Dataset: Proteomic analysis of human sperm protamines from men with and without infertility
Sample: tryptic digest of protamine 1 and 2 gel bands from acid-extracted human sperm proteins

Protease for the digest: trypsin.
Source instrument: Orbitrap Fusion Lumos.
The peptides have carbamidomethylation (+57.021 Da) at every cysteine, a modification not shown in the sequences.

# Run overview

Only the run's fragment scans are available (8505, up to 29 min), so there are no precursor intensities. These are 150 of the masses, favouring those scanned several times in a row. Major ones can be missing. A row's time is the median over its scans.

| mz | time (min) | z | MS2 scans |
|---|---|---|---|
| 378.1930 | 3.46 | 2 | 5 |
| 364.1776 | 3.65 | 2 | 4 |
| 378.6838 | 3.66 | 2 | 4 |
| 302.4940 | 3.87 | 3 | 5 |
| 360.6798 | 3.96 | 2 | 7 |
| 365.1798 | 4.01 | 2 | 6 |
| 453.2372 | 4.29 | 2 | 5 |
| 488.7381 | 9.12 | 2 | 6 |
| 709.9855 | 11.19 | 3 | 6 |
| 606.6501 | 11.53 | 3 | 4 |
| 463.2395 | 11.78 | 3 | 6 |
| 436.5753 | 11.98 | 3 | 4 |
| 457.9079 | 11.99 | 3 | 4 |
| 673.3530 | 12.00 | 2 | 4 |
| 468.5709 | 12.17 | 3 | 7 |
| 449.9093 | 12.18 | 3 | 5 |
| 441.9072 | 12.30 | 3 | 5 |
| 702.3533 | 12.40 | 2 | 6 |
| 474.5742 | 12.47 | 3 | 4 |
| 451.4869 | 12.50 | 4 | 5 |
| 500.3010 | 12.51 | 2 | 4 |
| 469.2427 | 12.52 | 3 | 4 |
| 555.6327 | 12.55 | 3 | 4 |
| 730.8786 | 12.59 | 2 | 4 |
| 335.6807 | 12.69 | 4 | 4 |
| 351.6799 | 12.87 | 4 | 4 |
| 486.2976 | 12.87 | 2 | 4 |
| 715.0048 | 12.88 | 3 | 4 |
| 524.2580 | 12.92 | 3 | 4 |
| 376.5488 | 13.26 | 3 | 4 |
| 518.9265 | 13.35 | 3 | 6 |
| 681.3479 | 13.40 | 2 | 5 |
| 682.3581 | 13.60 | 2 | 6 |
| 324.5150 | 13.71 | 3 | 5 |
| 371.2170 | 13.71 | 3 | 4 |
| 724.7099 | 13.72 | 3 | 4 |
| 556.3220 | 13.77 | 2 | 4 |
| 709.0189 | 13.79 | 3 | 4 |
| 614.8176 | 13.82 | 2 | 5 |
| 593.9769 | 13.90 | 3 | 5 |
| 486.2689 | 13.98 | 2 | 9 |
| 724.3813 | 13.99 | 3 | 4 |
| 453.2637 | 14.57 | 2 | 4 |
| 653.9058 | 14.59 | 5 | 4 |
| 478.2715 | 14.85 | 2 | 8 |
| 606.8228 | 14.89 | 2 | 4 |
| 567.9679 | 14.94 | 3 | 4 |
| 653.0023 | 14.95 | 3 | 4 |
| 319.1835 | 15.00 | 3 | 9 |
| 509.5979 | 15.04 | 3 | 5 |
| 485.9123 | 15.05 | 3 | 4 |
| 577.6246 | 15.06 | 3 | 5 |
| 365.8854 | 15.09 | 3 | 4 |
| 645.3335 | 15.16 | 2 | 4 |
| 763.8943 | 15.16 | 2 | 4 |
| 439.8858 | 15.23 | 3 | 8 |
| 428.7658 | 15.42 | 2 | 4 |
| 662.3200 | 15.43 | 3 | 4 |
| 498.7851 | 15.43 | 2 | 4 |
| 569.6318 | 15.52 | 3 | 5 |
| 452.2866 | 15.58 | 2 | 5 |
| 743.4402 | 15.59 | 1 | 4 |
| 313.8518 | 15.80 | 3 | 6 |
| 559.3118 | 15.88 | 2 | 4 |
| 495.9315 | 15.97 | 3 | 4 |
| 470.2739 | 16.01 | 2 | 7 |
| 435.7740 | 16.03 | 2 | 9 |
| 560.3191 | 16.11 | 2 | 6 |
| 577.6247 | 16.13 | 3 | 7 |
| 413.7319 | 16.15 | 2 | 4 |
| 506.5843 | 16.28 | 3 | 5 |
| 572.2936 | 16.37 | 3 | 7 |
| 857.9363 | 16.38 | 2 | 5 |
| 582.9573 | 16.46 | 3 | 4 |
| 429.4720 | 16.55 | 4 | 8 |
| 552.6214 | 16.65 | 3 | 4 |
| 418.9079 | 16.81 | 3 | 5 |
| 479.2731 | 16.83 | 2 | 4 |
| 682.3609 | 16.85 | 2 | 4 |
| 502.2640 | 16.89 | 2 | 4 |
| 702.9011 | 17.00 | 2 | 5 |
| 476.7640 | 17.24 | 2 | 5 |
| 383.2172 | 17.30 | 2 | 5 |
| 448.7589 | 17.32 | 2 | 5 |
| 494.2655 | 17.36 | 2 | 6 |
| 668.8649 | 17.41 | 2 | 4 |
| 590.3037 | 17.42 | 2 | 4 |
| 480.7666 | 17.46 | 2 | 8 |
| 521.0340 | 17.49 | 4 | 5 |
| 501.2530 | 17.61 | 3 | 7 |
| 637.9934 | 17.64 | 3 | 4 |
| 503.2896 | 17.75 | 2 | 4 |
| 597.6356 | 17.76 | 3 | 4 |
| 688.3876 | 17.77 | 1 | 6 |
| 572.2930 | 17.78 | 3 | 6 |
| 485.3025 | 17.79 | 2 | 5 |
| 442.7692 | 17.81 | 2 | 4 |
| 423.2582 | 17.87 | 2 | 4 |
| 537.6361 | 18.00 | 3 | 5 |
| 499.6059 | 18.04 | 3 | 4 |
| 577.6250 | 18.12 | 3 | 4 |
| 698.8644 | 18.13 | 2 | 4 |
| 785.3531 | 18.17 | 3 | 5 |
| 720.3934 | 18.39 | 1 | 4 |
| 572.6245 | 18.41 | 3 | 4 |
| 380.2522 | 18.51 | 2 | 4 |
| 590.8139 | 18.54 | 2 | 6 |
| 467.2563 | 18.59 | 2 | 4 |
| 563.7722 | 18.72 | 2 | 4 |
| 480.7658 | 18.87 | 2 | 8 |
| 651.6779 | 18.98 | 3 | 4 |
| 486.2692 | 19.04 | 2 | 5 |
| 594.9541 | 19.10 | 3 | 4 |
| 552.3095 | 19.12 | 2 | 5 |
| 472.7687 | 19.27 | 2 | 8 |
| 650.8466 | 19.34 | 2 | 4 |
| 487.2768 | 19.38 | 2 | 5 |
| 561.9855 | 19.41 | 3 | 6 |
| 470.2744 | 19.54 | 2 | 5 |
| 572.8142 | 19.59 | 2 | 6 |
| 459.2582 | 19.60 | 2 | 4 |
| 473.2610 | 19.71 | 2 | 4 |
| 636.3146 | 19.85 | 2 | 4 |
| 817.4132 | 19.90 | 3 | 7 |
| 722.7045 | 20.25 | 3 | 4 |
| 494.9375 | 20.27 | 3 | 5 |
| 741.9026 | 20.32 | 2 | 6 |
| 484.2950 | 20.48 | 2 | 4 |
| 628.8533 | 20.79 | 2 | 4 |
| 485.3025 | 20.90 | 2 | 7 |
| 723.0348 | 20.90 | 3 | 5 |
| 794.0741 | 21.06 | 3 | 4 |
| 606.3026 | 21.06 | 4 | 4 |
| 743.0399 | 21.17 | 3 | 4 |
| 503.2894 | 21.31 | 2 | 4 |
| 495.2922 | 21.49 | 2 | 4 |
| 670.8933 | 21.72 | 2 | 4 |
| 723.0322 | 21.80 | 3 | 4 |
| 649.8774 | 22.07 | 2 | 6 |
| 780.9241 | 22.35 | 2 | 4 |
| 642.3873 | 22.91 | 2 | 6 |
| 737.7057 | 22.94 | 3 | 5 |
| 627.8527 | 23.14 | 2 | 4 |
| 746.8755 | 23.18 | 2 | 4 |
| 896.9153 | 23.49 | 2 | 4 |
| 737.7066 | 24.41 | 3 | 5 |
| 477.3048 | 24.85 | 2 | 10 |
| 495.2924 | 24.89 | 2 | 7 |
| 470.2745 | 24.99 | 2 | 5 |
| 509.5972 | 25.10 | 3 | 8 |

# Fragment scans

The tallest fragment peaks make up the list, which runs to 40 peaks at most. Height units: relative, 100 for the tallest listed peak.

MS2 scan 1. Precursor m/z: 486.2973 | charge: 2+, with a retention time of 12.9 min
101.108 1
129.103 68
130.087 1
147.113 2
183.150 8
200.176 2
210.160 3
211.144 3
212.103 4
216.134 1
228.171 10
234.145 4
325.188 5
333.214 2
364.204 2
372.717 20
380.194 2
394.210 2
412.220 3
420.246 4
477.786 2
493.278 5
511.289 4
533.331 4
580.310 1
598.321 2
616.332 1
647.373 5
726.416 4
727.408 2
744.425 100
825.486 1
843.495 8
Potential peptides:
#1 KVPNLSVSK (confident)
From: Histone H1t (H1-6, P22492)
Assigned peaks:
147.113 → y1 +K
234.145 → y2 +S
333.214 → y3 +V
420.246 → y4 +S
533.331 → y5 +L
647.373 → y6 +N
744.425 → y7 +P
372.717 → y7++
843.495 → y8 +V
228.171 → b2 +KV
825.486 → b8
129.103 → y1-H2O
130.087 → y1-NH3
216.134 → y2-H2O
726.416 → y7-H2O
364.204 → y7-NH3++
210.160 → b2-H2O
211.144 → b2-NH3
101.108 → a1
200.176 → a2
477.786 → precursor-NH3++
212.103 → internal-PN
325.188 → internal-PNL
412.220 → internal-PNLS
511.289 → internal-PNLSV
598.321 → internal-PNLSVS

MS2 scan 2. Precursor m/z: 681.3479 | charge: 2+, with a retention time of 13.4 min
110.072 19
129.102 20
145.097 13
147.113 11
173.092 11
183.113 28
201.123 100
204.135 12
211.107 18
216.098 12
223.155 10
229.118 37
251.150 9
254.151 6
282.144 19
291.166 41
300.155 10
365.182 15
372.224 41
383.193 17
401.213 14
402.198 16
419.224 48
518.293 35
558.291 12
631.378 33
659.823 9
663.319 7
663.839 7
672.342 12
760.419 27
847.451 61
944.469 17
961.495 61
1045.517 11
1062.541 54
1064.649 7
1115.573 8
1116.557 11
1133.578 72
Potential peptides:
#1 EVATNSELVQSGK (confident)
From: Keratin, type I cytoskeletal 14 (KRT14, P02533) (or a close relative), a common contaminant
Assigned peaks:
147.113 → y1 +K
204.135 → y2 +G
291.166 → y3 +S
419.224 → y4 +Q
518.293 → y5 +V
631.378 → y6 +L
760.419 → y7 +E
847.451 → y8 +S
961.495 → y9 +N
1062.541 → y10 +T
1133.578 → y11 +A
229.118 → b2 +EV
300.155 → b3 +A
129.102 → y1-H2O
401.213 → y4-H2O
402.198 → y4-NH3
944.469 → y9-NH3
1045.517 → y10-NH3
1115.573 → y11-H2O
1116.557 → y11-NH3
558.291 → y11-H2O++
211.107 → b2-H2O
282.144 → b3-H2O
383.193 → b4-H2O
201.123 → a2
672.342 → precursor-H2O++
145.097 → internal-AT-CO
173.092 → internal-AT
216.098 → internal-TN

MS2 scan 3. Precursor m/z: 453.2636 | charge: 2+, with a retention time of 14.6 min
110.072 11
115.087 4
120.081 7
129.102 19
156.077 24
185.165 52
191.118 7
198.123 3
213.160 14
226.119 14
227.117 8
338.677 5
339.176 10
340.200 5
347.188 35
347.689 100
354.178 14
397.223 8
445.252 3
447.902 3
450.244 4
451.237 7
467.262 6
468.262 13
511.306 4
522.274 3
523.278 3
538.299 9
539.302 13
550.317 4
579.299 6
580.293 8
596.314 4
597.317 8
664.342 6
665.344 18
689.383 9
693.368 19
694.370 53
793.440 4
Potential peptides:
#1 LVPQQLAH (confident)
From: Cytochrome c oxidase subunit 5B, mitochondrial (COX5B, P10606)
Assigned peaks:
156.077 → y1 +H
227.117 → y2 +A
340.200 → y3 +L
468.262 → y4 +Q
596.314 → y5 +Q
693.368 → y6 +P
347.188 → y6++
213.160 → b2 +LV
450.244 → y4-H2O
226.119 → y4-NH3++
338.677 → y6-NH3++
185.165 → a2
354.178 → internal-PQQ
467.262 → internal-PQQL
538.299 → internal-PQQLA
110.072 → Imm-H

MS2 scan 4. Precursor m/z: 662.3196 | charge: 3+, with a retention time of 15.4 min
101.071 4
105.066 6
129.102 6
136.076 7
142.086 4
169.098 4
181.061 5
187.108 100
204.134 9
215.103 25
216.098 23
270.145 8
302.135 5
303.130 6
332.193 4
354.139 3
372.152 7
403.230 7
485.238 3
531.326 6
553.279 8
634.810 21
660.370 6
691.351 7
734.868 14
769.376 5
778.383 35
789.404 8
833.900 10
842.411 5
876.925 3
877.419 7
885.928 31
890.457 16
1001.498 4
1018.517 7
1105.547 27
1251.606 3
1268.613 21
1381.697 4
Potential peptides:
#1 DVSQSSIYSQTEEKAQGK (confident)
From: Semenogelin-1 (SEMG1, P04279)
Assigned peaks:
204.134 → y2 +GK
332.193 → y3 +Q
403.230 → y4 +A
531.326 → y5 +K
660.370 → y6 +E
789.404 → y7 +E
890.457 → y8 +T
1018.517 → y9 +Q
1105.547 → y10 +S
553.279 → y10++
1268.613 → y11 +Y
634.810 → y11++
1381.697 → y12 +I
691.351 → y12++
734.868 → y13++ +S
778.383 → y14++ +S
842.411 → y15++ +Q
885.928 → y16++ +S
215.103 → b2 +DV
302.135 → b3 +S
129.102 → y1-H2O
1001.498 → y9-NH3
769.376 → y14-H2O++
833.900 → y15-NH3++
876.925 → y16-H2O++
877.419 → y16-NH3++
187.108 → a2
216.098 → internal-SQ
303.130 → internal-SQS
101.071 → Imm-Q
136.076 → Imm-Y

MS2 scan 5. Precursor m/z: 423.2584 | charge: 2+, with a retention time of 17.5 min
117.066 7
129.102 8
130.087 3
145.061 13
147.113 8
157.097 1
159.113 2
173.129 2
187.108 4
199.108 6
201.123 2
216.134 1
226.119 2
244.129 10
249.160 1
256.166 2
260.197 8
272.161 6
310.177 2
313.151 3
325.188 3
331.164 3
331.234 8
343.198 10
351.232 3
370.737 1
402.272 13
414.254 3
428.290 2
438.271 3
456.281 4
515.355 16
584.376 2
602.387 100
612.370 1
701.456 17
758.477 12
Potential peptides:
#1 SGVSLAALK (confident)
From: Histone H1.2 (H1-2, P16403) (or a close relative)
Assigned peaks:
147.113 → y1 +K
260.197 → y2 +L
331.234 → y3 +A
402.272 → y4 +A
515.355 → y5 +L
602.387 → y6 +S
701.456 → y7 +V
351.232 → y7++
758.477 → y8 +G
145.061 → b2 +SG
244.129 → b3 +V
331.164 → b4 +S
129.102 → y1-H2O
130.087 → y1-NH3
584.376 → y6-H2O
370.737 → y8-H2O++
226.119 → b3-H2O
313.151 → b4-H2O
117.066 → a2
216.134 → a3
414.254 → precursor-H2O++
157.097 → internal-GV
159.113 → internal-VS-CO
173.129 → internal-SL-CO
187.108 → internal-VS
201.123 → internal-SL
256.166 → internal-LAA
272.161 → internal-SLA
343.198 → internal-SLAA

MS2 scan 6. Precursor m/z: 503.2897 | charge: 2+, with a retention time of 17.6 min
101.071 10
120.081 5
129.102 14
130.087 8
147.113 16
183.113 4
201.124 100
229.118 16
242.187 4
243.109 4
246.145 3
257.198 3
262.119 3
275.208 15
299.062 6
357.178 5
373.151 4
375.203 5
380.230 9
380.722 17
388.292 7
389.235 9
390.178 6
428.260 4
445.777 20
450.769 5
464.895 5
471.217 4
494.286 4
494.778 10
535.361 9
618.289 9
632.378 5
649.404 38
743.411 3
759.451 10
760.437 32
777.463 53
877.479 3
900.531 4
Potential peptides:
#1 DLQNFLKK (confident)
From: Protein S100-A9 (S100A9, P06702)
Assigned peaks:
147.113 → y1 +K
275.208 → y2 +K
388.292 → y3 +L
535.361 → y4 +F
649.404 → y5 +N
777.463 → y6 +Q
389.235 → y6++
445.777 → y7++ +L
229.118 → b2 +DL
357.178 → b3 +Q
471.217 → b4 +N
618.289 → b5 +F
129.102 → y1-H2O
130.087 → y1-NH3
257.198 → y2-H2O
632.378 → y5-NH3
760.437 → y6-NH3
380.722 → y6-NH3++
201.124 → a2
494.286 → precursor-H2O++
494.778 → precursor-NH3++
242.187 → internal-LK
243.109 → internal-QN
262.119 → internal-NF
375.203 → internal-NFL
390.178 → internal-QNF
101.071 → Imm-Q
120.081 → Imm-F

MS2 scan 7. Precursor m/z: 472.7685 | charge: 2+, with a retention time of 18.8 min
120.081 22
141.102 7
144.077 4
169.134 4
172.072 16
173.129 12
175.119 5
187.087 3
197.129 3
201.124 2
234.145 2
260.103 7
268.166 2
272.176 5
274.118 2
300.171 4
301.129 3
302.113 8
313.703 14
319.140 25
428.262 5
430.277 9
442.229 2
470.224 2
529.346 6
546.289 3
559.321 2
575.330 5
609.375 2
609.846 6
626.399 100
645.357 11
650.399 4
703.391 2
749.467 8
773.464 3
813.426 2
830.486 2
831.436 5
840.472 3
Potential peptides:
#1 NGFPVALAR (confident)
From: Myeloperoxidase (MPO, P05164)
Assigned peaks:
175.119 → y1 +R
430.277 → y4 +ALA
529.346 → y5 +V
626.399 → y6 +P
313.703 → y6++
773.464 → y7 +F
830.486 → y8 +G
172.072 → b2 +NG
319.140 → b3 +F
609.375 → y6-NH3
301.129 → b3-H2O
302.113 → b3-NH3
144.077 → a2
169.134 → internal-PV-CO
197.129 → internal-PV
268.166 → internal-PVA
120.081 → Imm-F

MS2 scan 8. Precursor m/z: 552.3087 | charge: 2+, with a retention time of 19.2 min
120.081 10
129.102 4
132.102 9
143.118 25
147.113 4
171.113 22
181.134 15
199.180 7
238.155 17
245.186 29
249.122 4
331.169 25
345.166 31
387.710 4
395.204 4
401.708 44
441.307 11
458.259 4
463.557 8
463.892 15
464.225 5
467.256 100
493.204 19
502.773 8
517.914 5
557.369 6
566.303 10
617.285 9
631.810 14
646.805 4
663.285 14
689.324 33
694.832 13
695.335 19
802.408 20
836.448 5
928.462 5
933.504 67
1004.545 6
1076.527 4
Potential peptides:
#1 VAPEEHPVLL (confident)
From: Actin, cytoplasmic 2 (ACTG1, P63261) (or a close relative)
Assigned peaks:
132.102 → y1 +L
245.186 → y2 +L
441.307 → y4 +PV
836.448 → y7 +EEH
933.504 → y8 +P
467.256 → y8++
1004.545 → y9 +A
502.773 → y9++
171.113 → b2 +VA
143.118 → a2
493.204 → internal-PEEH
689.324 → internal-PEEHPV

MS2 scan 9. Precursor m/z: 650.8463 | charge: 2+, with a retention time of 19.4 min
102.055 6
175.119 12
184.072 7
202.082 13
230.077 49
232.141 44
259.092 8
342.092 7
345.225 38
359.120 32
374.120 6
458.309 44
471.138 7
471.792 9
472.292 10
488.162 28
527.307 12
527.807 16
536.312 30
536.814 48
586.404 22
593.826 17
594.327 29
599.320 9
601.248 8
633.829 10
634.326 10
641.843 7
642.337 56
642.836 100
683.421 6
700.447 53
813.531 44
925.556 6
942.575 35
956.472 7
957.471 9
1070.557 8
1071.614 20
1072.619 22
Potential peptides:
#1 NDEELNKLLGR (confident)
From: Histone H2A type 1-C (H2AC6, Q93077) (or a close relative)
Assigned peaks:
175.119 → y1 +R
232.141 → y2 +G
345.225 → y3 +L
458.309 → y4 +L
586.404 → y5 +K
700.447 → y6 +N
813.531 → y7 +L
942.575 → y8 +E
471.792 → y8++
1071.614 → y9 +E
536.312 → y9++
593.826 → y10++ +D
230.077 → b2 +ND
359.120 → b3 +E
488.162 → b4 +E
601.248 → b5 +L
956.472 → b8 +NKL
683.421 → y6-NH3
925.556 → y8-NH3
527.307 → y9-H2O++
342.092 → b3-NH3
471.138 → b4-NH3
202.082 → a2
641.843 → precursor-H2O++
642.337 → precursor-NH3++
259.092 → internal-EE
374.120 → internal-DEE
102.055 → Imm-E
472.292 → y8++ isotope
527.807 → y9-H2O++ isotope
957.471 → b8 isotope
1072.619 → y9 isotope

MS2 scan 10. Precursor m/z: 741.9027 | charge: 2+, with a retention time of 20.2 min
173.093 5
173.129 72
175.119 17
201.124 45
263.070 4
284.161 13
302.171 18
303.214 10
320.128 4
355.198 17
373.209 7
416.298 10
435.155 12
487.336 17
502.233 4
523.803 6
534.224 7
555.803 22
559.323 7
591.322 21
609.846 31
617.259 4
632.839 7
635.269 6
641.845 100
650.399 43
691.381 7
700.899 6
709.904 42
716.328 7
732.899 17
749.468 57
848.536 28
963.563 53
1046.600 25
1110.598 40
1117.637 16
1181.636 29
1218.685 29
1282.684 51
Potential peptides:
#1 TVTAM(+15.99)DVVYALKR (confident)
From: Histone H4 (H4C1, P62805)
Assigned peaks:
175.119 → y1 +R
303.214 → y2 +K
416.298 → y3 +L
487.336 → y4 +A
650.399 → y5 +Y
749.468 → y6 +V
848.536 → y7 +V
963.563 → y8 +D
1110.598 → y9 +M(+15.99)
555.803 → y9++
1181.636 → y10 +A
591.322 → y10++
1282.684 → y11 +T
641.845 → y11++
691.381 → y12++ +V
201.124 → b2 +TV
302.171 → b3 +T
373.209 → b4 +A
635.269 → b6 +M(+15.99)D
1046.600 → y9-CH4SO
523.803 → y9-CH4SO++
1117.637 → y10-CH4SO
559.323 → y10-CH4SO++
1218.685 → y11-CH4SO
609.846 → y11-CH4SO++
632.839 → y11-H2O++
284.161 → b3-H2O
355.198 → b4-H2O
502.233 → b5-H2O
617.259 → b6-H2O
716.328 → b7-H2O
173.129 → a2
709.904 → precursor-CH4SO++
732.899 → precursor-H2O++
173.093 → internal-TA
263.070 → internal-M(+15.99)D
320.128 → internal-TAM(+15.99)
435.155 → internal-TAM(+15.99)D

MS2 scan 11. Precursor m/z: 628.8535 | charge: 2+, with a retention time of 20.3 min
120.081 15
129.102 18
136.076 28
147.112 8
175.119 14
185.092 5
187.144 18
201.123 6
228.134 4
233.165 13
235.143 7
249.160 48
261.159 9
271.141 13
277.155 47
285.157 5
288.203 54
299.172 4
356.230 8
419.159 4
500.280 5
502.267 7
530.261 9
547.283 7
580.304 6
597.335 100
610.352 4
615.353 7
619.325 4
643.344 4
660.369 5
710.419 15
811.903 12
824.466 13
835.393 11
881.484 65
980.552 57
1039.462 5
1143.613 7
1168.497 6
Potential peptides:
#1 IYVGNLPPDIR (confident)
From: Serine/arginine-rich splicing factor 1 (SRSF1, Q07955)
Assigned peaks:
175.119 → y1 +R
288.203 → y2 +I
500.280 → y4 +PD
597.335 → y5 +P
299.172 → y5++
710.419 → y6 +L
824.466 → y7 +N
881.484 → y8 +G
980.552 → y9 +V
1143.613 → y10 +Y
277.155 → b2 +IY
547.283 → b5 +VGN
660.369 → b6 +L
580.304 → y5-NH3
530.261 → b5-NH3
643.344 → b6-NH3
249.160 → a2
228.134 → internal-NL
271.141 → internal-VGN
285.157 → internal-GNL
136.076 → Imm-Y

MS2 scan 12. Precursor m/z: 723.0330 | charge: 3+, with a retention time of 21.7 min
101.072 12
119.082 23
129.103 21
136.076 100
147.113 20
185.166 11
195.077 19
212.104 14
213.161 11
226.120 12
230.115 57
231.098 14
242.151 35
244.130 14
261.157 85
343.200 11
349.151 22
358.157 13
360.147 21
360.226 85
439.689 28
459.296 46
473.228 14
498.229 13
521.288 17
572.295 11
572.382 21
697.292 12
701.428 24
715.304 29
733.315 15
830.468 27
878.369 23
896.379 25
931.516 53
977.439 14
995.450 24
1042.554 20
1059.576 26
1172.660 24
Potential peptides:
#1 TQGGSQSSYVLQTEELVVNK (confident)
From: Semenogelin-2 (SEMG2, Q02383)
Assigned peaks:
147.113 → y1 +K
261.157 → y2 +N
360.226 → y3 +V
459.296 → y4 +V
572.382 → y5 +L
701.428 → y6 +E
830.468 → y7 +E
931.516 → y8 +T
1059.576 → y9 +Q
1172.660 → y10 +L
230.115 → b2 +TQ
733.315 → b8
896.379 → b9 +Y
995.450 → b10 +V
129.103 → y1-H2O
244.130 → y2-NH3
343.200 → y3-NH3
1042.554 → y9-NH3
521.288 → y9-H2O++
212.104 → b2-H2O
715.304 → b8-H2O
878.369 → b9-H2O
977.439 → b10-H2O
185.166 → internal-VL-CO
213.161 → internal-VL
231.098 → internal-TE
242.151 → internal-LQ
473.228 → internal-TEEL
101.072 → Imm-Q
136.076 → Imm-Y

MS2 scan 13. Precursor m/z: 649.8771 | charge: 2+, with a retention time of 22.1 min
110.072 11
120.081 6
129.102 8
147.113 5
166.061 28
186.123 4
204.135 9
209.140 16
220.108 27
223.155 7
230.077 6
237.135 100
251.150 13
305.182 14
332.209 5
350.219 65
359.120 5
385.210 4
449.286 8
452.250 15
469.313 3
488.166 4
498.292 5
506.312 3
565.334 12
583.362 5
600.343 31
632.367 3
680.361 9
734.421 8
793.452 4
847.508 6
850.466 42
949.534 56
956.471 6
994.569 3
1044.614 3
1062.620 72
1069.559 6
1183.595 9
Potential peptides:
#1 VHLVGIDIFTGK (confident)
From: Eukaryotic translation initiation factor 5A-1 (EIF5A, P63241) (or a close relative)
Assigned peaks:
147.113 → y1 +K
204.135 → y2 +G
305.182 → y3 +T
452.250 → y4 +F
565.334 → y5 +I
680.361 → y6 +D
793.452 → y7 +I
850.466 → y8 +G
949.534 → y9 +V
1062.620 → y10 +L
600.343 → y11++ +H
237.135 → b2 +VH
350.219 → b3 +L
449.286 → b4 +V
506.312 → b5 +G
734.421 → b7 +ID
847.508 → b8 +I
994.569 → b9 +F
129.102 → y1-H2O
186.123 → y2-H2O
1044.614 → y10-H2O
332.209 → b3-H2O
209.140 → a2
223.155 → internal-HL-CO
251.150 → internal-HL
385.210 → internal-VGID
110.072 → Imm-H
120.081 → Imm-F

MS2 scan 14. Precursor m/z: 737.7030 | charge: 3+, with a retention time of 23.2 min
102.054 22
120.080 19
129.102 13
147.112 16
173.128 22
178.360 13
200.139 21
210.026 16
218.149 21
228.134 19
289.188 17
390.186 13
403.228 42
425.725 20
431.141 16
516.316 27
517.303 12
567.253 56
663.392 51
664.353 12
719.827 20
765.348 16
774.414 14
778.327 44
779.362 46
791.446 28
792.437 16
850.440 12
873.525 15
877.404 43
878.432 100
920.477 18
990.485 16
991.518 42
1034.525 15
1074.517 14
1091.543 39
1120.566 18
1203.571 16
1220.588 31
Potential peptides:
#1 LGEHNIDVLEGNEQFINAAK (confident)
From: Trypsin (P00761, Sus scrofa), a common contaminant
Assigned peaks:
147.112 → y1 +K
218.149 → y2 +A
289.188 → y3 +A
403.228 → y4 +N
516.316 → y5 +I
663.392 → y6 +F
791.446 → y7 +Q
920.477 → y8 +E
1034.525 → y9 +N
1091.543 → y10 +G
1220.588 → y11 +E
779.362 → b7
390.186 → b7++
878.432 → b8 +V
991.518 → b9 +L
1120.566 → b10 +E
129.102 → y1-H2O
200.139 → y2-H2O
774.414 → y7-NH3
1074.517 → y10-NH3
1203.571 → y11-NH3
850.440 → a8
228.134 → internal-NI
102.054 → Imm-E
120.080 → Imm-F

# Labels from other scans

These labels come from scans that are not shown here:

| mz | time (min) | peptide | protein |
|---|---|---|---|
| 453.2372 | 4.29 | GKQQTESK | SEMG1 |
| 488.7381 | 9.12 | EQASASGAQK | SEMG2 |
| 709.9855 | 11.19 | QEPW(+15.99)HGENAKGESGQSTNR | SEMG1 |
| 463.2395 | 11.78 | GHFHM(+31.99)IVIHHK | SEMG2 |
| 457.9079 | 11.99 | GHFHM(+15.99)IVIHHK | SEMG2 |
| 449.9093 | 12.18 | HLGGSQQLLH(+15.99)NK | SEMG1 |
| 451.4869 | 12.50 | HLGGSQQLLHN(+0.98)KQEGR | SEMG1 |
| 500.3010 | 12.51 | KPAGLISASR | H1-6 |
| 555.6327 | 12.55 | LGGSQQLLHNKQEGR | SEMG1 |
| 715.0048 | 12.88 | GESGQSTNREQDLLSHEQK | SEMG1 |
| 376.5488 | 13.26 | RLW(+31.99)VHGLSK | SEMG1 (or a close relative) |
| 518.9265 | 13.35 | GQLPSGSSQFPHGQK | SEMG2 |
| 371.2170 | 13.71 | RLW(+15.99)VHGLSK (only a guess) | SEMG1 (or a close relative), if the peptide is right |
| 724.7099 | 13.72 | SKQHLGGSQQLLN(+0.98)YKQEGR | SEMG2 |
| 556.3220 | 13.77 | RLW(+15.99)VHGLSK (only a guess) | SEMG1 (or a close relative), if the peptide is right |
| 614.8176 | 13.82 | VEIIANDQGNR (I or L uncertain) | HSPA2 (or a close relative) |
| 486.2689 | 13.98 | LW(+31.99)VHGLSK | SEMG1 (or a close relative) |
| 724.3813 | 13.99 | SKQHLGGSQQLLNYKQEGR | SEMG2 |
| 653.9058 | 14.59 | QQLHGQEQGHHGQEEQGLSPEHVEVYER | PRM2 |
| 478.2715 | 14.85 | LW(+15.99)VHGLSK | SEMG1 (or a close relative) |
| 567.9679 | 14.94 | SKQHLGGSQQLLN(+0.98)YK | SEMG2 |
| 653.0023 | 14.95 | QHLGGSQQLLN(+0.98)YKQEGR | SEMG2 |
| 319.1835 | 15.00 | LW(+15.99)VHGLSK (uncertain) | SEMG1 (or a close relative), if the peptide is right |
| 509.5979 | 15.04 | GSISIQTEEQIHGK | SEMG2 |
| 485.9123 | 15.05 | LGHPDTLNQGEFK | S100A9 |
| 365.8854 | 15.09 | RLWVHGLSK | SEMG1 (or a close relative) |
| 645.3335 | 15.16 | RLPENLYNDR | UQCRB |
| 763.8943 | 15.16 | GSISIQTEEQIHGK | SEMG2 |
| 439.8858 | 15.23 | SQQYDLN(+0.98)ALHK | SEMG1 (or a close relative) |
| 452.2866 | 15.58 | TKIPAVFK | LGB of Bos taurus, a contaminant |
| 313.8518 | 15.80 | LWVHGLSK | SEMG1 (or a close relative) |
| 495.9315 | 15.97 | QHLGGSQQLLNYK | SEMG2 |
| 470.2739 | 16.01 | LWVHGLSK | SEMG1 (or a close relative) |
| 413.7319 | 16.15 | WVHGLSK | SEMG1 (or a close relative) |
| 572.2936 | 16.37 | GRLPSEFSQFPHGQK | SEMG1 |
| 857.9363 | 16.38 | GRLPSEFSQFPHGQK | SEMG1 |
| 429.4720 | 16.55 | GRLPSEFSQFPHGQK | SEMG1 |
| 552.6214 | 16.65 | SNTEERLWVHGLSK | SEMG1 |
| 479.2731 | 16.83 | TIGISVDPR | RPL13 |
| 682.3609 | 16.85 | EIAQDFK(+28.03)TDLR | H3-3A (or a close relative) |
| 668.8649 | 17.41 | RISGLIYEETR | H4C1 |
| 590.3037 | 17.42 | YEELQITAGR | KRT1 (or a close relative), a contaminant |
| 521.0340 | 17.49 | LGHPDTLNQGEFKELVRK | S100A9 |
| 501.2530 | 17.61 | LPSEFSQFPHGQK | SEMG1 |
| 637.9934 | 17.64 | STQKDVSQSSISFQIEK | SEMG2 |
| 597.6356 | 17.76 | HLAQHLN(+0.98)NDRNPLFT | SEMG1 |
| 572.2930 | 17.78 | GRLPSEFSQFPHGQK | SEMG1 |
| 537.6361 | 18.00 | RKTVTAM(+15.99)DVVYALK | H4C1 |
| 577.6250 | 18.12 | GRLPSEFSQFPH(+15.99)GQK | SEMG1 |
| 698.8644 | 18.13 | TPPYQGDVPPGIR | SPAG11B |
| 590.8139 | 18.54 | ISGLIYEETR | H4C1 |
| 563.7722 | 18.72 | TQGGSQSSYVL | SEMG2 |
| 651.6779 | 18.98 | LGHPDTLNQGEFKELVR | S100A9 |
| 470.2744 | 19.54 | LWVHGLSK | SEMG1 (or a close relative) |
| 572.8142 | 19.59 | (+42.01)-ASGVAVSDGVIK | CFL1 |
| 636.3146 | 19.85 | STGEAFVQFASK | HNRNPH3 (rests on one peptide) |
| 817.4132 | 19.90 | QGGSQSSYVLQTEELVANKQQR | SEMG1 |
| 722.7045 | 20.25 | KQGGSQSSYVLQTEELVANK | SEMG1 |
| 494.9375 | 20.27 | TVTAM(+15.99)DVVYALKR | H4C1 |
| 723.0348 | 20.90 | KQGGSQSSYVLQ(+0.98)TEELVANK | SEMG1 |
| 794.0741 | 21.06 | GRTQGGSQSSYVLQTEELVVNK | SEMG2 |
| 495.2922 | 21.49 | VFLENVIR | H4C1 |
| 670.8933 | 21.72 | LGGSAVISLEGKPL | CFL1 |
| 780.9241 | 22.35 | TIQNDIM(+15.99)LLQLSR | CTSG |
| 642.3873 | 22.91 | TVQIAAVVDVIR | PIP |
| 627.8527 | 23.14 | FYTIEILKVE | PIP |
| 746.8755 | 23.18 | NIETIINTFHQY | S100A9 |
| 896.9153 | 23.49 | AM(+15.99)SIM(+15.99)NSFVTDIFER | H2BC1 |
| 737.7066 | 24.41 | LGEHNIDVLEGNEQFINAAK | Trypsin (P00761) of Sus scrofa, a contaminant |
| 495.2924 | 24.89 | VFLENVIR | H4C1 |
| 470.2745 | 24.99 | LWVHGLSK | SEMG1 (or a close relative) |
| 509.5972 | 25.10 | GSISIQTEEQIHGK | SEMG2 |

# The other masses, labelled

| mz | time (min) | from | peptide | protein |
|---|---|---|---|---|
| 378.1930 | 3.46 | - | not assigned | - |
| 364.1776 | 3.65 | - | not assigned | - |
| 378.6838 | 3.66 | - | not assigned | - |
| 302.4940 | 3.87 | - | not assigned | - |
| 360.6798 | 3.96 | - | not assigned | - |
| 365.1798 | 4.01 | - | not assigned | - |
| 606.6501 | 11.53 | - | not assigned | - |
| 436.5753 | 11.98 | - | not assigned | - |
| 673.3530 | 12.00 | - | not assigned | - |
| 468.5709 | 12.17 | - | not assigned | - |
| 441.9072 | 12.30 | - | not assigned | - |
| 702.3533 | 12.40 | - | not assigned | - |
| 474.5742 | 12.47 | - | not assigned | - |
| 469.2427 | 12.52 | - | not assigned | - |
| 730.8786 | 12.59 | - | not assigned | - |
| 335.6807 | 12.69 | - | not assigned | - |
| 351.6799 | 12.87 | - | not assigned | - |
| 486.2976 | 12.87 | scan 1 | KVPNLSVSK | H1-6 |
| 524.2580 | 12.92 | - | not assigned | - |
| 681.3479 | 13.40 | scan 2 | EVATNSELVQSGK | KRT14 (or a close relative), a contaminant |
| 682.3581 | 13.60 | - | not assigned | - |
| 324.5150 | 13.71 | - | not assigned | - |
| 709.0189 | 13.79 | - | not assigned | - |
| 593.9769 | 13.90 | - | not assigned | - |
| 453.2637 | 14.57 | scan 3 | LVPQQLAH | COX5B |
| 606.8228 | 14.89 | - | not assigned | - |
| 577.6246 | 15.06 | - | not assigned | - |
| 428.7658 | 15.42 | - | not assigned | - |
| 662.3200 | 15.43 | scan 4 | DVSQSSIYSQTEEKAQGK | SEMG1 |
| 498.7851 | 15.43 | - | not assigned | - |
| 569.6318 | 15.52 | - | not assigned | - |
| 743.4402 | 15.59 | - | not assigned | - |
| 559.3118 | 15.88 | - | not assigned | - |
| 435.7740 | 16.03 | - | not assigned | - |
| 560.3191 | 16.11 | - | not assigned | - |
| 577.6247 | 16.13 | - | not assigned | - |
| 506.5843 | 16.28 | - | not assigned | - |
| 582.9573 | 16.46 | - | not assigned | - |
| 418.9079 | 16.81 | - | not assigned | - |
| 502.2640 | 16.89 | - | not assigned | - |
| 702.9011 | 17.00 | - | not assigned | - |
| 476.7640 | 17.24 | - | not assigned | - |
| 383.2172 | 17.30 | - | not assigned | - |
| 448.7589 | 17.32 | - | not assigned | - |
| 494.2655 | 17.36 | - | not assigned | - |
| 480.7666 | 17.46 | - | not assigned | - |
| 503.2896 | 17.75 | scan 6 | DLQNFLKK | S100A9 |
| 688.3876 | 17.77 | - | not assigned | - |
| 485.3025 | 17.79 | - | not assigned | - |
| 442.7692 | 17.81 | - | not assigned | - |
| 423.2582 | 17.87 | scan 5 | SGVSLAALK | H1-2 (or a close relative) |
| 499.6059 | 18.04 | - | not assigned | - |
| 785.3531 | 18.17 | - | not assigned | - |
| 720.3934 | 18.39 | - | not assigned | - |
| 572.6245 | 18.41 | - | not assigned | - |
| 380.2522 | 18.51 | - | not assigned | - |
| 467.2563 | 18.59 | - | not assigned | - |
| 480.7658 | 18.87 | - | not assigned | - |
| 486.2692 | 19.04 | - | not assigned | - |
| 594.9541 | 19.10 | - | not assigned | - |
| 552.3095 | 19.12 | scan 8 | VAPEEHPVLL | ACTG1 (or a close relative) |
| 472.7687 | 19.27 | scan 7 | NGFPVALAR | MPO |
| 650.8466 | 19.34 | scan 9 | NDEELNKLLGR | H2AC6 (or a close relative) |
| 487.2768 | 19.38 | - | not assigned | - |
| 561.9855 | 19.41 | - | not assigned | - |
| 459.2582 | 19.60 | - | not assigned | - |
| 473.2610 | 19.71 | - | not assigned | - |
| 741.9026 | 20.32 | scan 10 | TVTAM(+15.99)DVVYALKR | H4C1 |
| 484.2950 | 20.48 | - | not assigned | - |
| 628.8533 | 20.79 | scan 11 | IYVGNLPPDIR | SRSF1 |
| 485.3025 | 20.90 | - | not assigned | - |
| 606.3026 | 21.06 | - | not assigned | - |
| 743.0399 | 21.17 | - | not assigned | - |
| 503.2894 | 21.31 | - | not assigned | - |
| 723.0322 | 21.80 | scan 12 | TQGGSQSSYVLQTEELVVNK | SEMG2 |
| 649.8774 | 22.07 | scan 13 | VHLVGIDIFTGK | EIF5A (or a close relative) |
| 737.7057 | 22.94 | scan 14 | LGEHNIDVLEGNEQFINAAK | Trypsin (P00761) of Sus scrofa, a contaminant |
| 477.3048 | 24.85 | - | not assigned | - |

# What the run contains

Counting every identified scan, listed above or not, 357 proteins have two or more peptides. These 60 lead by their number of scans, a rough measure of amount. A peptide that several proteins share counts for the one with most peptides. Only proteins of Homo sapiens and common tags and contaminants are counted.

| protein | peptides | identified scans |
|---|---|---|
| Semenogelin-1 (SEMG1, P04279) | 144 | 625 |
| Semenogelin-2 (SEMG2, Q02383) | 109 | 364 |
| Trypsin (P00761, Sus scrofa), a common contaminant | 19 | 92 |
| Histone H4 (H4C1, P62805) | 19 | 88 |
| Keratin, type II cytoskeletal 1 (KRT1, P04264), a common contaminant | 37 | 72 |
| Histone H2A type 1-A (H2AC1, Q96QV6) | 28 | 72 |
| Protein S100-A9 (S100A9, P06702) | 17 | 58 |
| Histone H1t (H1-6, P22492) | 19 | 47 |
| Keratin, type I cytoskeletal 10 (KRT10, P13645), a common contaminant | 27 | 45 |
| Histone H2B type 1-A (H2BC1, Q96A08) | 16 | 43 |
| Cathelicidin antimicrobial peptide (CAMP, P49913) | 16 | 42 |
| Prolactin-inducible protein (PIP, P12273) | 10 | 42 |
| Beta-lactoglobulin (LGB, P02754, Bos taurus), a common contaminant | 19 | 38 |
| Keratin, type I cytoskeletal 9 (KRT9, P35527), a common contaminant | 20 | 37 |
| Heat shock-related 70 kDa protein 2 (HSPA2, P54652) | 20 | 36 |
| Keratin, type II cytoskeletal 2 epidermal (KRT2, P35908), a common contaminant | 23 | 35 |
| Histone H3.3 (H3-3A, P84243) | 16 | 35 |
| A-kinase anchor protein 4 (AKAP4, Q5JQC9) | 24 | 33 |
| Prostatic acid phosphatase (ACP3, P15309) | 13 | 32 |
| Actin, cytoplasmic 2 (ACTG1, P63261) (or a close relative) | 14 | 31 |
| Protein S100-A8 (S100A8, P05109) | 12 | 31 |
| Cytochrome c oxidase subunit 5B, mitochondrial (COX5B, P10606) | 10 | 31 |
| Histone H1.2 (H1-2, P16403) | 10 | 31 |
| Histone H1.5 (H1-5, P16401) | 12 | 30 |
| Lactotransferrin (LTF, P02788) | 18 | 27 |
| Heat shock protein beta-1 (HSPB1, P04792) | 16 | 25 |
| Myeloperoxidase (MPO, P05164) | 17 | 24 |
| Elongation factor 1-alpha 1 (EEF1A1, P68104) (or a close relative) | 13 | 24 |
| Cytochrome c (CYCS, P99999) | 11 | 22 |
| Protamine-2 (PRM2, P04554) | 10 | 22 |
| Protein-glutamine gamma-glutamyltransferase 4 (TGM4, P49221) | 12 | 20 |
| Endoplasmic reticulum chaperone BiP (HSPA5, P11021) | 12 | 20 |
| Cathepsin G (CTSG, P08311) | 11 | 20 |
| Profilin-1 (PFN1, P07737) | 11 | 19 |
| Clusterin (CLU, P10909) | 13 | 17 |
| Small ribosomal subunit protein uS4 (RPS9, P46781) | 11 | 16 |
| Keratin, type II cytoskeletal 5 (KRT5, P13647), a common contaminant | 11 | 15 |
| Prostate-specific antigen (KLK3, P07288) | 6 | 15 |
| Albumin (ALB, P02768) | 9 | 14 |
| Lysozyme C (LYZ, P61626) | 8 | 14 |
| Peptidyl-prolyl cis-trans isomerase A (PPIA, P62937) | 8 | 14 |
| Serine/arginine-rich splicing factor 3 (SRSF3, P84103) | 8 | 14 |
| Keratin, type I cytoskeletal 14 (KRT14, P02533), a common contaminant | 12 | 13 |
| Azurocidin (AZU1, P20160) | 9 | 13 |
| Phospholipid hydroperoxide glutathione peroxidase GPX4 (GPX4, P36969) | 7 | 13 |
| Cofilin-1 (CFL1, P23528) | 5 | 13 |
| Small ribosomal subunit protein uS17 (RPS11, P62280) | 9 | 12 |
| Small ribosomal subunit protein uS15 (RPS13, P62277) | 8 | 12 |
| Single-stranded DNA-binding protein, mitochondrial (SSBP1, Q04837) | 8 | 12 |
| Ferritin heavy chain (FTH1, P02794) | 7 | 12 |
| Large ribosomal subunit protein eL13 (RPL13, P26373) | 7 | 12 |
| Clathrin light chain A (CLTA, P09496) | 6 | 12 |
| Sperm protein associated with the nucleus on the X chromosome B1 (SPANXB1, Q9NS25) | 4 | 12 |
| Endoplasmin (HSP90B1, P14625) | 9 | 11 |
| Heterogeneous nuclear ribonucleoprotein M (HNRNPM, P52272) | 9 | 11 |
| Large ribosomal subunit protein eL8 (RPL7A, P62424) | 8 | 11 |
| Mesencephalic astrocyte-derived neurotrophic factor (MANF, P55145) | 8 | 11 |
| Cytochrome b-c1 complex subunit 7 (UQCRB, P14927) | 6 | 11 |
| NADH dehydrogenase [ubiquinone] 1 alpha subcomplex subunit 7 (NDUFA7, O95182) | 6 | 11 |
| Diablo IAP-binding mitochondrial protein (DIABLO, Q9NR28) | 6 | 11 |